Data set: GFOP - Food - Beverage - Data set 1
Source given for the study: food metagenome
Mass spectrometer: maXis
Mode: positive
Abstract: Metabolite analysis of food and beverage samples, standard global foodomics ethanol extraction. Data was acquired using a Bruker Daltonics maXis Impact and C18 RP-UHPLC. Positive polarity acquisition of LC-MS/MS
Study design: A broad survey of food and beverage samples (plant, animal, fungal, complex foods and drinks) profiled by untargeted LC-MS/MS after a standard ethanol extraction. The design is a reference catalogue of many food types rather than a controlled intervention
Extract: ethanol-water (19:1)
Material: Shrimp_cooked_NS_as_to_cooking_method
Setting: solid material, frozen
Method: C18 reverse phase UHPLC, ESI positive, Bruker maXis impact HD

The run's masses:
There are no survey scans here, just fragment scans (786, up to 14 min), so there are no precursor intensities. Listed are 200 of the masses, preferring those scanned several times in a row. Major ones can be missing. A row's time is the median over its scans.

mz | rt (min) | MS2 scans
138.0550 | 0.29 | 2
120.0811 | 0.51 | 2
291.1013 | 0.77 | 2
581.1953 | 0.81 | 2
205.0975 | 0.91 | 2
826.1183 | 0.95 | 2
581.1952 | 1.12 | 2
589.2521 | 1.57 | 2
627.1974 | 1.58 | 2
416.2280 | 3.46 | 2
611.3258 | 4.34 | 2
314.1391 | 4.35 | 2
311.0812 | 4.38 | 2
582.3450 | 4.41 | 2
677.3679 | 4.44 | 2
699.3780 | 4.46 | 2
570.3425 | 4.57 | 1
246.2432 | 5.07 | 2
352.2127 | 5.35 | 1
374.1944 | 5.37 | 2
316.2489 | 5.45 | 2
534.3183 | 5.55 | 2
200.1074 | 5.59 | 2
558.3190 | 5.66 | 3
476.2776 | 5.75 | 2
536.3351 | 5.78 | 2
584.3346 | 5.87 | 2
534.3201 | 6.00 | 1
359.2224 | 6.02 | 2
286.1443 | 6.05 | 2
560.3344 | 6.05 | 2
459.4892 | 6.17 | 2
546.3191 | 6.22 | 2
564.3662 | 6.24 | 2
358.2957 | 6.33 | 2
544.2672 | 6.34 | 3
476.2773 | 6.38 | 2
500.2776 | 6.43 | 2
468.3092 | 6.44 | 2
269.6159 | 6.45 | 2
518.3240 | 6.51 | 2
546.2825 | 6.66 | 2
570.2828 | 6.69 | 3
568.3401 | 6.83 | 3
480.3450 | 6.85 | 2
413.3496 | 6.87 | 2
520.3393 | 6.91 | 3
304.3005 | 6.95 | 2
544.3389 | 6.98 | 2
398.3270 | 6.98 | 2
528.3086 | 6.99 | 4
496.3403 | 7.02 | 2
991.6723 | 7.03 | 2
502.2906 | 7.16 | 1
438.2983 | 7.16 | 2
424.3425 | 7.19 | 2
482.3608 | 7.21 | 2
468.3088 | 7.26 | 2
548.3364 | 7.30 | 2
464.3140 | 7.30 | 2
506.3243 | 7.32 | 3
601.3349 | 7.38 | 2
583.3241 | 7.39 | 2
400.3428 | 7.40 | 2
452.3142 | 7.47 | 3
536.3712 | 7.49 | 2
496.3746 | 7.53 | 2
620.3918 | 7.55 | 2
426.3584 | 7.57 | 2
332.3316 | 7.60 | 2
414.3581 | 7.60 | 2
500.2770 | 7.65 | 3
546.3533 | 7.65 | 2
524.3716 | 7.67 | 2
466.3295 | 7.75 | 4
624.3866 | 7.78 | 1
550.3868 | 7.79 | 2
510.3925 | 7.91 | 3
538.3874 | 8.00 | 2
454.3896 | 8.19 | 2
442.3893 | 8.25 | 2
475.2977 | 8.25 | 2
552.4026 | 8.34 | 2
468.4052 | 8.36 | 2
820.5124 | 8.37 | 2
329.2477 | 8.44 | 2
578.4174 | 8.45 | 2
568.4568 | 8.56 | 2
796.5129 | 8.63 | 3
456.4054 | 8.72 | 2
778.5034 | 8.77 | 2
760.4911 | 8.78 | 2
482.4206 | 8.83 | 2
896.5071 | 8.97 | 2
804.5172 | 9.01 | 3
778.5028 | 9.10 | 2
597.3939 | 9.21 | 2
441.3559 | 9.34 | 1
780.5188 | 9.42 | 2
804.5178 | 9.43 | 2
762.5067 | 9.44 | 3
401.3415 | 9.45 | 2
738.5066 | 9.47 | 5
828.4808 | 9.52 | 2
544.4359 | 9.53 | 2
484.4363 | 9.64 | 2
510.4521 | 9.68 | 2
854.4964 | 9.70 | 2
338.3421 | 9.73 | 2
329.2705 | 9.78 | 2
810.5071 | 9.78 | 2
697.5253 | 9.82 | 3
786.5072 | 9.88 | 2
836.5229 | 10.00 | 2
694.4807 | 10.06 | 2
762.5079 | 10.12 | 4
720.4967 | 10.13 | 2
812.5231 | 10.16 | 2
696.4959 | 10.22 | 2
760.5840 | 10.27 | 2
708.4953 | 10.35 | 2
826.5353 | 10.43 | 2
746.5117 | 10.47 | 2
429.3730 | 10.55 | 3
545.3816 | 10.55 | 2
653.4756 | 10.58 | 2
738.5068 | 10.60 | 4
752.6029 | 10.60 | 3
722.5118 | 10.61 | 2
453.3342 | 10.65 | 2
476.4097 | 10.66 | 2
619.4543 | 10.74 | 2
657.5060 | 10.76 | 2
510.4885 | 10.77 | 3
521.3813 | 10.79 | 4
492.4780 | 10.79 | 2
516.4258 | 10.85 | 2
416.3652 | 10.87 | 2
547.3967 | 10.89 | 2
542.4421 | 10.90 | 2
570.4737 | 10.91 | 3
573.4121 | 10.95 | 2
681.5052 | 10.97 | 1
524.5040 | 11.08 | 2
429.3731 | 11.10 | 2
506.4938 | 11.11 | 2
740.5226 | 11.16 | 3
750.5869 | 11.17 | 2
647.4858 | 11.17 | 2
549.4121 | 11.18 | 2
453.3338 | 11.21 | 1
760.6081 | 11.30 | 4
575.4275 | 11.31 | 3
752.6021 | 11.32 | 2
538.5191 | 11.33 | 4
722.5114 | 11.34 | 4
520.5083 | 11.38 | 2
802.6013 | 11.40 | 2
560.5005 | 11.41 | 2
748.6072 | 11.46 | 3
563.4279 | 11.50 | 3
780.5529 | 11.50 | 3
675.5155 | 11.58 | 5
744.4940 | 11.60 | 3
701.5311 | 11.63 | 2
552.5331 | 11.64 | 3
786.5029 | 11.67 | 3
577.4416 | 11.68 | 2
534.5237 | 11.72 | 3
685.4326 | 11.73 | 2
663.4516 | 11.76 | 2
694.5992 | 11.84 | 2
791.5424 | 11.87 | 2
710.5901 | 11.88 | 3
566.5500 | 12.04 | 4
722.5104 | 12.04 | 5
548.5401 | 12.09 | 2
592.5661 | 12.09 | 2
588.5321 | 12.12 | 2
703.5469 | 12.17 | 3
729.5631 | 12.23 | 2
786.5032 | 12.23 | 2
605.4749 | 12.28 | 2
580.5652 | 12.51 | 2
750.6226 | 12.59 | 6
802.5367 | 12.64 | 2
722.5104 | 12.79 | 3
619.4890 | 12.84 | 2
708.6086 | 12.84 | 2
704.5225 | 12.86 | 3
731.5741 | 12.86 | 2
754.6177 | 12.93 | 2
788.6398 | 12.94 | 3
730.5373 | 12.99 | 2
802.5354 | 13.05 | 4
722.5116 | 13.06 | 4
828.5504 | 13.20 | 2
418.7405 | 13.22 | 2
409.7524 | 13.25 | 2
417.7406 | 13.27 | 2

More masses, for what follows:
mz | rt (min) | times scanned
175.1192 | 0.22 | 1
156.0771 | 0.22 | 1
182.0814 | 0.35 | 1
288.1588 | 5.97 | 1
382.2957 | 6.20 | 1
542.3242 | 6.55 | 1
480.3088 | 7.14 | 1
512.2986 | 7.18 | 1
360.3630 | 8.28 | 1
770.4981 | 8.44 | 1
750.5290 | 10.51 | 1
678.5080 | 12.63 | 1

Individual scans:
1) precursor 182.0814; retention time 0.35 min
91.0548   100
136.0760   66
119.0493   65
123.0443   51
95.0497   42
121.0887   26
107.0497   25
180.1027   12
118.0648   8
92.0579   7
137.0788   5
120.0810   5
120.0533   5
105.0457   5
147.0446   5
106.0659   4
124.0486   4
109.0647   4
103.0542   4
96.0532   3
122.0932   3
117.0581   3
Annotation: C9H11NO3, seen as [M+H]+. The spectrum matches Tyrosine, NC(Cc1ccc(O)cc1)C(=O)O (MSI level 2). Stereochemistry is not determined.
Peak assignments:
- m/z 147.0446 C9H7O2+ (H2O + NH3 lost)
- m/z 136.0760 C8H10NO+ tyrosine immonium
- m/z 123.0443 C7H7O2+ (C2H5NO lost)
- m/z 119.0493 C8H7O+ (CH5NO2 lost)
- m/z 118.0648 C8H8N+ (CH2O2 + H2O lost)
- m/z 109.0647 C7H9O+ from *Cc1ccc(O)cc1
- m/z 107.0497 C7H7O+ hydroxybenzyl
- m/z 103.0542 C8H7+ (CH5NO3 lost)
- m/z 95.0497 C6H7O+ from *c1ccc(O)cc1
- m/z 91.0548 C7H7+ benzyl/tropylium

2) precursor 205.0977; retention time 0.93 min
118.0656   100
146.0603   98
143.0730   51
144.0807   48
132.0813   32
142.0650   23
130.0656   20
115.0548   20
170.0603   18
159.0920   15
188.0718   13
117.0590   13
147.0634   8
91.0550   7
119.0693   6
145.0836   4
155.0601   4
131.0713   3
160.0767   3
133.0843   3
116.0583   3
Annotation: C11H12N2O2, seen as [M+H]+. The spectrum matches Tryptophan, NC(Cc1c[nH]c2ccccc12)C(=O)O (MSI level 2).
Peak assignments:
- m/z 188.0718 C11H10NO2+ (NH3 lost)
- m/z 170.0603 C11H8NO+ (H2O + NH3 lost)
- m/z 159.0920 C10H11N2+ tryptophan immonium
- m/z 146.0603 C9H8NO+ (C2H5NO lost)
- m/z 144.0807 C10H10N+ (CH3NO2 lost)
- m/z 143.0730 C10H9N+•
- m/z 142.0650 C10H8N+ (CH5NO2 lost)
- m/z 132.0813 C9H10N+ from *Cc1c[nH]c2ccccc12
- m/z 130.0656 C9H8N+ indolylmethyl (quinolinium)
- m/z 118.0656 C8H8N+ from *c1c[nH]c2ccccc12
- m/z 115.0548 C9H7+ (C2H6N2O2 lost)
- m/z 91.0550 C7H7+

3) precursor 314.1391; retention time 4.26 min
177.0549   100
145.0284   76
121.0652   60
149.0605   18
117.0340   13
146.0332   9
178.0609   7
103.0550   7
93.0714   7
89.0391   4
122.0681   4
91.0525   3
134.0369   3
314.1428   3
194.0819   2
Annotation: Level 2: feruloyltyramine | C18H19NO4 | [M+H]+ | COc1cc(C=CC(O)=NCCc2ccc(O)cc2)ccc1O.
Peak assignments:
- m/z 314.1428 C18H20NO4+ (precursor)
- m/z 194.0819 C10H12NO3+ from *N=C(O)C=Cc1ccc(O)c(OC)c1
- m/z 177.0549 C10H9O3+
- m/z 149.0605 C9H9O2+ from *C=Cc1ccc(O)c(OC)c1
- m/z 145.0284 C9H5O2+
- m/z 121.0652 C8H9O+ from *CCc1ccc(O)cc1
- m/z 117.0340 C8H5O+
- m/z 103.0550 C8H7+
- m/z 89.0391 C7H5+

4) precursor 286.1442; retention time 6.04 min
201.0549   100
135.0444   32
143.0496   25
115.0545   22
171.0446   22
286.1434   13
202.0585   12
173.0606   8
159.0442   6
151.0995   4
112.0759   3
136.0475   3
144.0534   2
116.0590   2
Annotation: Putatively Piperine (C17H19NO3, [M+H]+): O=C(C=CC=Cc1ccc2c(c1)OCO2)N1CCCCC1.
Peak assignments:
- m/z 286.1434 C17H20NO3+ (precursor)
- m/z 201.0549 C12H9O3+ from *C(=O)C=CC=Cc1ccc2c(c1)OCO2
- m/z 173.0606 C11H9O2+ from *C=CC=Cc1ccc2c(c1)OCO2
- m/z 171.0446 C11H7O2+
- m/z 159.0442 C10H7O2+
- m/z 143.0496 C10H7O+
- m/z 135.0444 C8H7O2+
- m/z 115.0545 C9H7+
- m/z 112.0759 C6H10NO+ from *C(=O)N1CCCCC1

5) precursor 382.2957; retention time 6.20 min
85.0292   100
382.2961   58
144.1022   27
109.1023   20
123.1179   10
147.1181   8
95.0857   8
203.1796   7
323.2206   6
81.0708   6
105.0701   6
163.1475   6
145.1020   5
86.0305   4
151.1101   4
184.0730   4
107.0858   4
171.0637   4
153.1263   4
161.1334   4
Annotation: Level 3: CAR 15:2 | C22H39NO4 | [M+H]+. Double-bond position and branching are not determined.
Peak assignments:
- m/z 382.2961 C22H40NO4+ (precursor)
- m/z 203.1796 C15H23+
- m/z 147.1181 C11H15+
- m/z 145.1020 C11H13+
- m/z 144.1022 C7H14NO2+
- m/z 123.1179 C9H15+
- m/z 109.1023 C8H13+
- m/z 105.0701 C8H9+
- m/z 95.0857 C7H11+
- m/z 85.0292 C4H5O2+
- m/z 81.0708 C6H9+

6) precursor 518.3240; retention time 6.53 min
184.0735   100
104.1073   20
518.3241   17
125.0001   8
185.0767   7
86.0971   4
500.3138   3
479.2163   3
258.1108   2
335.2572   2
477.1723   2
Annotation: lysophosphatidylcholine; LPC 18:3; C26H48NO7P; [M+H]+.
Peak assignments:
- m/z 518.3241 C26H49NO7P+ (precursor)
- m/z 125.0001 C2H6O4P+
- m/z 104.1073 C5H14NO+
- m/z 86.0971 C5H12N+

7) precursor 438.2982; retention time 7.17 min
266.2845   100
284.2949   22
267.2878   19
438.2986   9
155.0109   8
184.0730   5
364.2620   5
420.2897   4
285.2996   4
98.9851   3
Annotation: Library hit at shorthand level: LPE O-16:1 | C21H44NO6P | [M+H]+.
Peak assignments:
- m/z 438.2986 C21H45NO6P+ (precursor)
- m/z 420.2897 C21H43NO5P+ (H2O lost)
- m/z 364.2620 C18H39NO4P+ (C3H6O2 lost)
- m/z 284.2949 C18H38NO+
- m/z 266.2845 C18H36N+
- m/z 155.0109 C3H8O5P+
- m/z 98.9851 H4O4P+

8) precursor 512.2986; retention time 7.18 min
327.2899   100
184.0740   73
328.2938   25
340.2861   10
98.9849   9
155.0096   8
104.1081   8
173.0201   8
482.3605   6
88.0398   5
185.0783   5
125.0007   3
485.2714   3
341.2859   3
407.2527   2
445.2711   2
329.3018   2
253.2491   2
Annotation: Likely the lipid LPS 17:0 (C23H46NO9P, [M+H]+).
Peak assignments:
- m/z 340.2861 C20H38NO3+
- m/z 327.2899 C20H39O3+
- m/z 104.1081 C5H14NO+
- m/z 98.9849 H4O4P+
- m/z 88.0398 C3H6NO2+

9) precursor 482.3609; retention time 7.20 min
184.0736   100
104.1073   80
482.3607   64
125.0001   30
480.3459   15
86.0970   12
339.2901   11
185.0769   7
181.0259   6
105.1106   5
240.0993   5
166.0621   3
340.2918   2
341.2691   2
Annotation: Tentative: LPC O-16:0 (C24H52NO6P, [M+H]+). Branching and the place of the chain on the backbone are not determined.
Peak assignments:
- m/z 482.3607 C24H53NO6P+ (precursor)
- m/z 125.0001 C2H6O4P+
- m/z 104.1073 C5H14NO+
- m/z 86.0970 C5H12N+

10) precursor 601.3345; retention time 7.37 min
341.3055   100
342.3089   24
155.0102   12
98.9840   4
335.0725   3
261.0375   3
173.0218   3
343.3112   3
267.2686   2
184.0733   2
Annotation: Likely the lipid LPI 18:0 (C27H53O12P, [M+H]+).
Peak assignments:
- m/z 341.3055 C21H41O3+
- m/z 155.0102 C3H8O5P+

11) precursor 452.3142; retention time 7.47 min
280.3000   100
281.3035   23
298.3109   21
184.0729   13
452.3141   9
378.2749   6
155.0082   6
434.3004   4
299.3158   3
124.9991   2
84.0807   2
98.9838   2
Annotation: Likely the lipid LPE O-17:1 (C22H46NO6P, [M+H]+).
Peak assignments:
- m/z 452.3141 C22H47NO6P+ (precursor)
- m/z 298.3109 C19H40NO+
- m/z 280.3000 C19H38N+

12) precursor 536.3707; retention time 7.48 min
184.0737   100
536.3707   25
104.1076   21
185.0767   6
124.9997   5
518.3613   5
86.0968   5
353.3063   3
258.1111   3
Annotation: LPC 19:1, C27H54NO7P, [M+H]+; lysophosphatidylcholine by its class-specific fragments.
Peak assignments:
- m/z 536.3707 C27H55NO7P+ (precursor)
- m/z 518.3613 C27H53NO6P+ (H2O lost)
- m/z 124.9997 C2H6O4P+
- m/z 104.1076 C5H14NO+
- m/z 86.0968 C5H12N+

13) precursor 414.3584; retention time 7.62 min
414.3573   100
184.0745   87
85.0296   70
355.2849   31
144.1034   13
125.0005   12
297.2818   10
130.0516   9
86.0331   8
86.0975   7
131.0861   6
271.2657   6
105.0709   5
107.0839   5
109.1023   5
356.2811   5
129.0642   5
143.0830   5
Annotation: Level 3: CAR 17:0 | C24H47NO4 | [M+H]+.
Peak assignments:
- m/z 414.3573 C24H48NO4+ (precursor)
- m/z 356.2811 C20H38NO4+ (C4H10 lost)
- m/z 355.2849 C21H39O4+ (C3H9N lost)
- m/z 131.0861 C10H11+
- m/z 109.1023 C8H13+
- m/z 105.0709 C8H9+
- m/z 86.0975 C5H12N+
- m/z 85.0296 C4H5O2+

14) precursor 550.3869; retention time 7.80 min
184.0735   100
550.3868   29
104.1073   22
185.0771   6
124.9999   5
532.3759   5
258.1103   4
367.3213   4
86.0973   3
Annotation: Fragments are those of a lysophosphatidylcholine. Mass fits LPC 20:1, C28H56NO7P, as [M+H]+. Double-bond position and branching are not determined.
Peak assignments:
- m/z 550.3868 C28H57NO7P+ (precursor)
- m/z 532.3759 C28H55NO6P+ (H2O lost)
- m/z 124.9999 C2H6O4P+
- m/z 104.1073 C5H14NO+

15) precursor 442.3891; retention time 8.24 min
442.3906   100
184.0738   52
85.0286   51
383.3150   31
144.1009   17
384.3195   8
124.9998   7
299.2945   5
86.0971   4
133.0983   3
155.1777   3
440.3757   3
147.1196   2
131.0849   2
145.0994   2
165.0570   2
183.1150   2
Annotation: [M+H]+ of CAR 19:0, C26H51NO4 (rule-based lipid annotation). The spectrum gives chain length, not branching or attachment site.
Peak assignments:
- m/z 442.3906 C26H52NO4+ (precursor)
- m/z 299.2945 C19H39O2+
- m/z 131.0849 C10H11+
- m/z 86.0971 C5H12N+
- m/z 85.0286 C4H5O2+

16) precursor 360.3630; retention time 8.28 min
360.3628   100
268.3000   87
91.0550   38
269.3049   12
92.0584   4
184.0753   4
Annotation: Cetalkonium, CCCCCCCCCCCCCCCC[N+](C)(C)Cc1ccccc1 or a close isomer (C25H46N, [M]+). Likely class: Benzene and substituted derivatives.
Peak assignments:
- m/z 360.3628 C25H46N+ (precursor)
- m/z 268.3000 C18H38N+ (C7H8 lost)
- m/z 91.0550 C7H7+

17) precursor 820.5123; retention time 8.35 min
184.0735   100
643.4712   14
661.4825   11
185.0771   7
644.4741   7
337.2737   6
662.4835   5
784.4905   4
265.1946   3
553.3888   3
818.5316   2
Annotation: Likely the lipid PE 40:8;O2 (C45H74NO10P, [M+H]+).
Peak assignments:
- m/z 643.4712 C36H68O7P+
- m/z 337.2737 C21H37O3+

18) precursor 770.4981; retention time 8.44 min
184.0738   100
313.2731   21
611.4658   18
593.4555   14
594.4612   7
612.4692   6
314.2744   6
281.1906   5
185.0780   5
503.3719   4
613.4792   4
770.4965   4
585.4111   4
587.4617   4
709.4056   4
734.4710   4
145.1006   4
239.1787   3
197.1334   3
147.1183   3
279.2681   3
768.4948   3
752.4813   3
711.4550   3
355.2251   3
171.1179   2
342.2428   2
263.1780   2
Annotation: Likely the lipid PS 35:4 (C41H72NO10P, [M+H]+).
Peak assignments:
- m/z 611.4658 C32H68O8P+
- m/z 593.4555 C32H66O7P+
- m/z 281.1906 C20H25O+

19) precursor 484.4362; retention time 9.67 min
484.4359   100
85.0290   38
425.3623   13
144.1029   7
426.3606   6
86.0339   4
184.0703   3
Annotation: [M+H]+ of CAR 22:0, C29H57NO4 (rule-based lipid annotation). The spectrum gives chain length, not branching or attachment site.
Peak assignments:
- m/z 484.4359 C29H58NO4+ (precursor)
- m/z 425.3623 C26H49O4+ (C3H9N lost)
- m/z 144.1029 C7H14NO2+
- m/z 85.0290 C4H5O2+

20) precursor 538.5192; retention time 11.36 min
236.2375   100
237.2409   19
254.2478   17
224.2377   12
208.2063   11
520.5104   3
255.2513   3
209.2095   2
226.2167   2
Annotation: Tentatively the lipid Cer 34:1;O2 (C34H67NO3, [M+H]+).
Peak assignments:
- m/z 254.2478 C16H32NO+
- m/z 236.2375 C16H30N+
- m/z 224.2377 C15H30N+
- m/z 208.2063 C14H26N+

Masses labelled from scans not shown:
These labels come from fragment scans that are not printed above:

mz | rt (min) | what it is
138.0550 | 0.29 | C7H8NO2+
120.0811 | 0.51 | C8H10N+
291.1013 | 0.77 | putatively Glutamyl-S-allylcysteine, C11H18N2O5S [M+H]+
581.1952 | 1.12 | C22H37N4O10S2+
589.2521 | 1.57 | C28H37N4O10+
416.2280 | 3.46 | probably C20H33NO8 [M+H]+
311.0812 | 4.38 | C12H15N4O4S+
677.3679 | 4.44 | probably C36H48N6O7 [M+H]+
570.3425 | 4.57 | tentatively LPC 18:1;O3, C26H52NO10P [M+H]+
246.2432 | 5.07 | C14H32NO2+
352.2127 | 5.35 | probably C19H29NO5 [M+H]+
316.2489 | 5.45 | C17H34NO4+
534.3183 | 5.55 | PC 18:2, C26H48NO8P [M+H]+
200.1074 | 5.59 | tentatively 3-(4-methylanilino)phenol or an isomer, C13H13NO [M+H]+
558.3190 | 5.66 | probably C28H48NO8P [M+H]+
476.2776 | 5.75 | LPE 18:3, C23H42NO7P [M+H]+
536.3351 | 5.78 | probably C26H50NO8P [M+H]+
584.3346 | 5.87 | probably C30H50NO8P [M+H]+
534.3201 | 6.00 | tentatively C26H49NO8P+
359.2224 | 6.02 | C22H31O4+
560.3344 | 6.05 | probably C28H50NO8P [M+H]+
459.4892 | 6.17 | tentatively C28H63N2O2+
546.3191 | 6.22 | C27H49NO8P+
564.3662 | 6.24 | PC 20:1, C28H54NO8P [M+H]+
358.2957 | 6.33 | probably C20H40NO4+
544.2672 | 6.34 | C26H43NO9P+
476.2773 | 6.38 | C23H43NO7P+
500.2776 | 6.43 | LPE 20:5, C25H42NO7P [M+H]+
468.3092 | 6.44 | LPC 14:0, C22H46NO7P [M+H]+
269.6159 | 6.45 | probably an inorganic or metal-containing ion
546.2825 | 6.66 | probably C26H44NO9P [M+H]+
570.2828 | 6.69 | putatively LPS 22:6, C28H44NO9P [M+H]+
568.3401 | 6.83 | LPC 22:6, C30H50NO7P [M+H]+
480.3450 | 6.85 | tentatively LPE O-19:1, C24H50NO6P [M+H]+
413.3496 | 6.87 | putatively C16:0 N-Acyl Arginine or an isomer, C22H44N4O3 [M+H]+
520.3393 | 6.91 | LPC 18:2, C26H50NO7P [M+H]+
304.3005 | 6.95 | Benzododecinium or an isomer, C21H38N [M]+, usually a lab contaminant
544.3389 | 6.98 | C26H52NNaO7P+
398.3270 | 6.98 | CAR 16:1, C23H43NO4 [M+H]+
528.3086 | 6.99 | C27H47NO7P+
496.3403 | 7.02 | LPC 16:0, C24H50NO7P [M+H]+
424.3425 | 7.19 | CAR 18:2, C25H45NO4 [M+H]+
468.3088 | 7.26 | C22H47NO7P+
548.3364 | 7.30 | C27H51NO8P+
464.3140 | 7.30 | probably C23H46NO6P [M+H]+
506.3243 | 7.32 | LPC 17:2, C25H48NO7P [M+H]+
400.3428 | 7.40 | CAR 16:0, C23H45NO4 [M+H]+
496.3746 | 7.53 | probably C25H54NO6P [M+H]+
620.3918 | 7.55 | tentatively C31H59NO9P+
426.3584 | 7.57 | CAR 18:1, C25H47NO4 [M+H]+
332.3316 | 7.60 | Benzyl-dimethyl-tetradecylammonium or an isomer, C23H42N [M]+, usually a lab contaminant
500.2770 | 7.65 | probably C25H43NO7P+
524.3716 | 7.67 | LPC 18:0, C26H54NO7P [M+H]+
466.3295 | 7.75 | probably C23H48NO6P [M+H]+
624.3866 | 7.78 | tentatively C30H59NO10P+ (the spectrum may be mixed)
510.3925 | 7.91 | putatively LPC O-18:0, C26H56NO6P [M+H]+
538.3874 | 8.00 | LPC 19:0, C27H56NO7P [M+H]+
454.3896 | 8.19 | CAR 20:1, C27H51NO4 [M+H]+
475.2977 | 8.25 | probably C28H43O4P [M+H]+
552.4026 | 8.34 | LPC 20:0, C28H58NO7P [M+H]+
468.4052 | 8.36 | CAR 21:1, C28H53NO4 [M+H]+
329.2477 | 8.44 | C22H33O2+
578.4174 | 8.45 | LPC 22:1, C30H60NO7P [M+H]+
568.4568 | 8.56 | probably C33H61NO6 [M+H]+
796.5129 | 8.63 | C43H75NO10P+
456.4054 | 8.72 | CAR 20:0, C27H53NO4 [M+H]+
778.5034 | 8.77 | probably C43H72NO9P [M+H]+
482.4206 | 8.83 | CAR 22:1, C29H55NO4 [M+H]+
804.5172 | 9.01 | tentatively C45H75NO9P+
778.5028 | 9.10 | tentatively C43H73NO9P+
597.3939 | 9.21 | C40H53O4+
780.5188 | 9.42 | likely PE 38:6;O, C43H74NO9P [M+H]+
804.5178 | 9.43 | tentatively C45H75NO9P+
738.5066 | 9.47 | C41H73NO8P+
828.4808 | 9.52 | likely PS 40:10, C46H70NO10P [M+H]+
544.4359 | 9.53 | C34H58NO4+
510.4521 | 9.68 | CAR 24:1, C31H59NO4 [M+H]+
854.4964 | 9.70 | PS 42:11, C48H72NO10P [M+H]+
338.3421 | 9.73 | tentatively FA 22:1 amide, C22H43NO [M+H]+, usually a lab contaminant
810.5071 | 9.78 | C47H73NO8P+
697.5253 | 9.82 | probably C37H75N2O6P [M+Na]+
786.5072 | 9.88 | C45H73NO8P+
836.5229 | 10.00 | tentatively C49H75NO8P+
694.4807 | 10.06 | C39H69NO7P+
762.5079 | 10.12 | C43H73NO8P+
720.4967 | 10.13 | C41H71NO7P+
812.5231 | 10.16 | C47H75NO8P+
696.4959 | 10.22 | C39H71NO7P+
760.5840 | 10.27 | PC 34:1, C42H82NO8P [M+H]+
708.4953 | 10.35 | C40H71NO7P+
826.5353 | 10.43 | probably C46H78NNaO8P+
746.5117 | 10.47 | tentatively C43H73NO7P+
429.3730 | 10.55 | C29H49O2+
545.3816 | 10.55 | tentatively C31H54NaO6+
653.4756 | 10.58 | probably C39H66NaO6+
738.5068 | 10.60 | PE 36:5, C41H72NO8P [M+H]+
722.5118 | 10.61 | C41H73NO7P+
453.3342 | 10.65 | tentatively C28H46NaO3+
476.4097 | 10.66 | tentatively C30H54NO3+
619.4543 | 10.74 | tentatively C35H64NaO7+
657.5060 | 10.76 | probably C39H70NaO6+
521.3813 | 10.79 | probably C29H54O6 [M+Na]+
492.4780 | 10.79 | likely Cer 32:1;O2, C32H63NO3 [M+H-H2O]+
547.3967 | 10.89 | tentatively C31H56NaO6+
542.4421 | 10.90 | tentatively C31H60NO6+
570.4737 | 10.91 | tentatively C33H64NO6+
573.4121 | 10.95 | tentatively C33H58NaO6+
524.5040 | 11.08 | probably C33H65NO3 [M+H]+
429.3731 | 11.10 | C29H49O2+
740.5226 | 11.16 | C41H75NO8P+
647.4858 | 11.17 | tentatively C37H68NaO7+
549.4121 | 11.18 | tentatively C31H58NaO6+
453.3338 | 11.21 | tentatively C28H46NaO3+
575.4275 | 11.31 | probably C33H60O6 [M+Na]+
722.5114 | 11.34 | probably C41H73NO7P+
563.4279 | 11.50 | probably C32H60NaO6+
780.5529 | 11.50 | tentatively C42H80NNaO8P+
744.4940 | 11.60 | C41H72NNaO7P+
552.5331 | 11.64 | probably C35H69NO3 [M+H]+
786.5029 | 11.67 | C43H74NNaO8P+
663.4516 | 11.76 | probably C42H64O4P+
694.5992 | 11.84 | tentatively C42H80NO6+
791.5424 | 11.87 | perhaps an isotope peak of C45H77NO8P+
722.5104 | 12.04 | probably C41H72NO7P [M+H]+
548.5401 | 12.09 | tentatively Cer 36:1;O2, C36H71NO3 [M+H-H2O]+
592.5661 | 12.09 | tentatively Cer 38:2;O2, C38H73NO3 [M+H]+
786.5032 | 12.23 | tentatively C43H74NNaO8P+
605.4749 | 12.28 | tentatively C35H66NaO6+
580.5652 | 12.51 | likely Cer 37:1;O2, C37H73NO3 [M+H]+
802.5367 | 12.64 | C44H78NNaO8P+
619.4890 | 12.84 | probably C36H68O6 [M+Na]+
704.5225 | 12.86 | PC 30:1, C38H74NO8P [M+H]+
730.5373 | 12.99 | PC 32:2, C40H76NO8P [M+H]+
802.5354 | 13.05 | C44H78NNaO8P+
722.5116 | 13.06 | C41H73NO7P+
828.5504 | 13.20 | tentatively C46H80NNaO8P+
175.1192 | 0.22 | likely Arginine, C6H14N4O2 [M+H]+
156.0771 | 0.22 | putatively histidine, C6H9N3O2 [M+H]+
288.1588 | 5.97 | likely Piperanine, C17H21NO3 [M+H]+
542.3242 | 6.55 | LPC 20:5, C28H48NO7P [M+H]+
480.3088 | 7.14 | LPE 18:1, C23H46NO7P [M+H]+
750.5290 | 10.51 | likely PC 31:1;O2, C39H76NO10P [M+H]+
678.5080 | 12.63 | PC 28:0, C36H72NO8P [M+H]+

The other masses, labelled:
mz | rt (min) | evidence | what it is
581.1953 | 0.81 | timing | probably [2M+H]+ of the molecule that gives 291.1013 (putatively Glutamyl-S-allylcysteine)
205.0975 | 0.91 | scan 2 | putatively Tryptophan, C11H12N2O2 [M+H]+
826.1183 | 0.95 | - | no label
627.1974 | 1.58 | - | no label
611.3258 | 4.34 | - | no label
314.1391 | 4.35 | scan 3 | putatively feruloyltyramine, C18H19NO4 [M+H]+
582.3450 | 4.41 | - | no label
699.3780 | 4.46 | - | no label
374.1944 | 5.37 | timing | probably [M+Na]+ of the molecule that gives 352.2127 (C19H29NO5)
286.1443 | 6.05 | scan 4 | putatively Piperine, C17H19NO3 [M+H]+
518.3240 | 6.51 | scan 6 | LPC 18:3, C26H48NO7P [M+H]+
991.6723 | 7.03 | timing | probably [2M+H]+ of the molecule that gives 496.3403 (LPC 16:0)
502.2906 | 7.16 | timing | probably [M+Na]+ of the molecule that gives 480.3088 (LPE 18:1)
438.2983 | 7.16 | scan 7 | putatively LPE O-16:1, C21H44NO6P [M+H]+
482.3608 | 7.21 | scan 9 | tentatively LPC O-16:0 or an isomer, C24H52NO6P [M+H]+
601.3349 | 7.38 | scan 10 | likely LPI 18:0, C27H53O12P [M+H]+
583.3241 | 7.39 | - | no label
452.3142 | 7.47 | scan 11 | likely LPE O-17:1, C22H46NO6P [M+H]+
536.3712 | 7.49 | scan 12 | LPC 19:1, C27H54NO7P [M+H]+
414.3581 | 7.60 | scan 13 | CAR 17:0, C24H47NO4 [M+H]+
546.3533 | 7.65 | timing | probably [M+Na]+ of the molecule that gives 524.3716 (LPC 18:0)
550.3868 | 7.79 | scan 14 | LPC 20:1, C28H56NO7P [M+H]+
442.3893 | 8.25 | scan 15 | CAR 19:0, C26H51NO4 [M+H]+
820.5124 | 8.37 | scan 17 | likely PE 40:8;O2, C45H74NO10P [M+H]+
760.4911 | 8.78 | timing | probably [M+H-H2O]+ of the molecule that gives 778.5034 (C43H72NO9P)
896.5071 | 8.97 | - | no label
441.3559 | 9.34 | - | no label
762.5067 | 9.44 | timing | probably [M+H-H2O]+ of the molecule that gives 780.5188 (likely PE 38:6;O)
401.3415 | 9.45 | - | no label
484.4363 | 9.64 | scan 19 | CAR 22:0, C29H57NO4 [M+H]+
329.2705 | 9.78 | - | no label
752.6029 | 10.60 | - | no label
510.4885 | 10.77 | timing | probably [M+H]+ of the molecule that gives 492.4780 (likely Cer 32:1;O2)
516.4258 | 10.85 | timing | probably [M+NH4]+ of the molecule that gives 521.3813 (C29H54O6)
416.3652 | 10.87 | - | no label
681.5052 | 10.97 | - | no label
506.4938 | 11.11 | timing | probably [M+H-H2O]+ of the molecule that gives 524.5040 (C33H65NO3)
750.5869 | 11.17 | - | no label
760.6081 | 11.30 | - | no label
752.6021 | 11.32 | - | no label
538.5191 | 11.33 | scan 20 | tentatively Cer 34:1;O2, C34H67NO3 [M+H]+
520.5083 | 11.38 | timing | probably [M+H-H2O]+ of the molecule that gives 538.5191 (tentatively Cer 34:1;O2)
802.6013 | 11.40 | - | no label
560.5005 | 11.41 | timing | probably [M+Na]+ of the molecule that gives 538.5191 (tentatively Cer 34:1;O2)
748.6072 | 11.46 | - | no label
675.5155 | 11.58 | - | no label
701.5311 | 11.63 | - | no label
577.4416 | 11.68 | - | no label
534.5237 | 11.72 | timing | probably [M+H-H2O]+ of the molecule that gives 552.5331 (C35H69NO3)
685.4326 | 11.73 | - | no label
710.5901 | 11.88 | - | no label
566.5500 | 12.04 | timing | probably [M+H]+ of the molecule that gives 548.5401 (tentatively Cer 36:1;O2)
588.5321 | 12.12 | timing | probably [M+Na]+ of the molecule that gives 548.5401 (tentatively Cer 36:1;O2)
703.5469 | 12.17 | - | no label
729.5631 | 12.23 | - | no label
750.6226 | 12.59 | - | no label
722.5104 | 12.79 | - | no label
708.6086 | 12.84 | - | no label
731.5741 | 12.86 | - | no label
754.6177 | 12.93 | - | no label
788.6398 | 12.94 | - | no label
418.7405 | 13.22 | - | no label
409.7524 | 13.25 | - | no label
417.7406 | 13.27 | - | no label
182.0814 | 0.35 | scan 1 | putatively Tyrosine, C9H11NO3 [M+H]+
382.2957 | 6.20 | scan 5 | CAR 15:2, C22H39NO4 [M+H]+
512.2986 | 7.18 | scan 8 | likely LPS 17:0, C23H46NO9P [M+H]+
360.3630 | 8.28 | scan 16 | Cetalkonium or an isomer, C25H46N [M]+, usually a lab contaminant
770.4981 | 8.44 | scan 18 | likely PS 35:4, C41H72NO10P [M+H]+

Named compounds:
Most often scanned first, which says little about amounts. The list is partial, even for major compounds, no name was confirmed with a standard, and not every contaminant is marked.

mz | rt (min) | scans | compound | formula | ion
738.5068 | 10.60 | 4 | PE 36:5 | C41H72NO8P | [M+H]+
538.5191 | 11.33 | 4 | tentatively Cer 34:1;O2 | C34H67NO3 | [M+H]+
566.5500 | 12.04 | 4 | tentatively Cer 36:1;O2 | C36H71NO3 | probably [M+H]+
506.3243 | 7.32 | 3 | LPC 17:2 | C25H48NO7P | [M+H]+
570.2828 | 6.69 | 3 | putatively LPS 22:6 | C28H44NO9P | [M+H]+
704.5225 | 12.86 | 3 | PC 30:1 | C38H74NO8P | [M+H]+
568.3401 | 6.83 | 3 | LPC 22:6 | C30H50NO7P | [M+H]+
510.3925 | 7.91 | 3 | putatively LPC O-18:0 | C26H56NO6P | [M+H]+
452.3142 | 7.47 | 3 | likely LPE O-17:1 | C22H46NO6P | [M+H]+
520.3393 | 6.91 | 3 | LPC 18:2 | C26H50NO7P | [M+H]+
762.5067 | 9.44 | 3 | likely PE 38:6;O | C43H74NO9P | probably [M+H-H2O]+
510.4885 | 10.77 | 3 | likely Cer 32:1;O2 | C32H63NO3 | probably [M+H]+
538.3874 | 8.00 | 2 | LPC 19:0 | C27H56NO7P | [M+H]+
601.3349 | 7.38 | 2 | likely LPI 18:0 | C27H53O12P | [M+H]+
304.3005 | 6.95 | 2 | Benzododecinium or an isomer, usually a lab contaminant | C21H38N | [M]+
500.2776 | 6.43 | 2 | LPE 20:5 | C25H42NO7P | [M+H]+
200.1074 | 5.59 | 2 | tentatively 3-(4-methylanilino)phenol or an isomer | C13H13NO | [M+H]+
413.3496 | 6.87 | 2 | putatively C16:0 N-Acyl Arginine or an isomer | C22H44N4O3 | [M+H]+
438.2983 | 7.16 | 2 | putatively LPE O-16:1 | C21H44NO6P | [M+H]+
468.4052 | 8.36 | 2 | CAR 21:1 | C28H53NO4 | [M+H]+
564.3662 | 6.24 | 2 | PC 20:1 | C28H54NO8P | [M+H]+
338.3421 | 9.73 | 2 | tentatively FA 22:1 amide, usually a lab contaminant | C22H43NO | [M+H]+
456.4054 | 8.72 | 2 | CAR 20:0 | C27H53NO4 | [M+H]+
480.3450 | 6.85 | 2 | tentatively LPE O-19:1 | C24H50NO6P | [M+H]+
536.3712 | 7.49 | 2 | LPC 19:1 | C27H54NO7P | [M+H]+
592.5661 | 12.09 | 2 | tentatively Cer 38:2;O2 | C38H73NO3 | [M+H]+
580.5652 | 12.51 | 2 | likely Cer 37:1;O2 | C37H73NO3 | [M+H]+
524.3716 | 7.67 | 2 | LPC 18:0 | C26H54NO7P | [M+H]+
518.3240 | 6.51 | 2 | LPC 18:3 | C26H48NO7P | [M+H]+
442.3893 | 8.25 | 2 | CAR 19:0 | C26H51NO4 | [M+H]+
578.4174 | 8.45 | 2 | LPC 22:1 | C30H60NO7P | [M+H]+
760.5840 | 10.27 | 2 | PC 34:1 | C42H82NO8P | [M+H]+
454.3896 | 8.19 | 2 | CAR 20:1 | C27H51NO4 | [M+H]+
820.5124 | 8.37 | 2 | likely PE 40:8;O2 | C45H74NO10P | [M+H]+
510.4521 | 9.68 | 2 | CAR 24:1 | C31H59NO4 | [M+H]+
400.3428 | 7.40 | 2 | CAR 16:0 | C23H45NO4 | [M+H]+
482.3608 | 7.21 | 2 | tentatively LPC O-16:0 or an isomer | C24H52NO6P | [M+H]+
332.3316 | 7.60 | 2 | Benzyl-dimethyl-tetradecylammonium or an isomer, usually a lab contaminant | C23H42N | [M]+
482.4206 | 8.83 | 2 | CAR 22:1 | C29H55NO4 | [M+H]+
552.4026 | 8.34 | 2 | LPC 20:0 | C28H58NO7P | [M+H]+
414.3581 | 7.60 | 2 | CAR 17:0 | C24H47NO4 | [M+H]+
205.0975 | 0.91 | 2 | putatively Tryptophan | C11H12N2O2 | [M+H]+
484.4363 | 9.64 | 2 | CAR 22:0 | C29H57NO4 | [M+H]+
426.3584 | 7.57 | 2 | CAR 18:1 | C25H47NO4 | [M+H]+
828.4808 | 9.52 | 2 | likely PS 40:10 | C46H70NO10P | [M+H]+
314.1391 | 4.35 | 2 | putatively feruloyltyramine | C18H19NO4 | [M+H]+
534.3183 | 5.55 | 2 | PC 18:2 | C26H48NO8P | [M+H]+
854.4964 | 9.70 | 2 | PS 42:11 | C48H72NO10P | [M+H]+
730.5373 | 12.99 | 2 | PC 32:2 | C40H76NO8P | [M+H]+
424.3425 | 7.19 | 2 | CAR 18:2 | C25H45NO4 | [M+H]+
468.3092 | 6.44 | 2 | LPC 14:0 | C22H46NO7P | [M+H]+
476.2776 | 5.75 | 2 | LPE 18:3 | C23H42NO7P | [M+H]+
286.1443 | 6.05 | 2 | putatively Piperine | C17H19NO3 | [M+H]+
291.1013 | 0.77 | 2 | putatively Glutamyl-S-allylcysteine | C11H18N2O5S | [M+H]+
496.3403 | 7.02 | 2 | LPC 16:0 | C24H50NO7P | [M+H]+
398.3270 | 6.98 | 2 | CAR 16:1 | C23H43NO4 | [M+H]+
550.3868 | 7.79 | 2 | LPC 20:1 | C28H56NO7P | [M+H]+
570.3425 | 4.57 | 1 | tentatively LPC 18:1;O3 | C26H52NO10P | [M+H]+
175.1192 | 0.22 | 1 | likely Arginine | C6H14N4O2 | [M+H]+
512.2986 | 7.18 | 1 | likely LPS 17:0 | C23H46NO9P | [M+H]+
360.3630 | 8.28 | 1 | Cetalkonium or an isomer, usually a lab contaminant | C25H46N | [M]+
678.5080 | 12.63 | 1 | PC 28:0 | C36H72NO8P | [M+H]+
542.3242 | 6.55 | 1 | LPC 20:5 | C28H48NO7P | [M+H]+
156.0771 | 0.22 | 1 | putatively histidine | C6H9N3O2 | [M+H]+
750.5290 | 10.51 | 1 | likely PC 31:1;O2 | C39H76NO10P | [M+H]+
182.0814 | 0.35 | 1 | putatively Tyrosine | C9H11NO3 | [M+H]+
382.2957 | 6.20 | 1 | CAR 15:2 | C22H39NO4 | [M+H]+
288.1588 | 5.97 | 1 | likely Piperanine | C17H21NO3 | [M+H]+
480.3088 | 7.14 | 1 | LPE 18:1 | C23H46NO7P | [M+H]+
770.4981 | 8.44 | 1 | likely PS 35:4 | C41H72NO10P | [M+H]+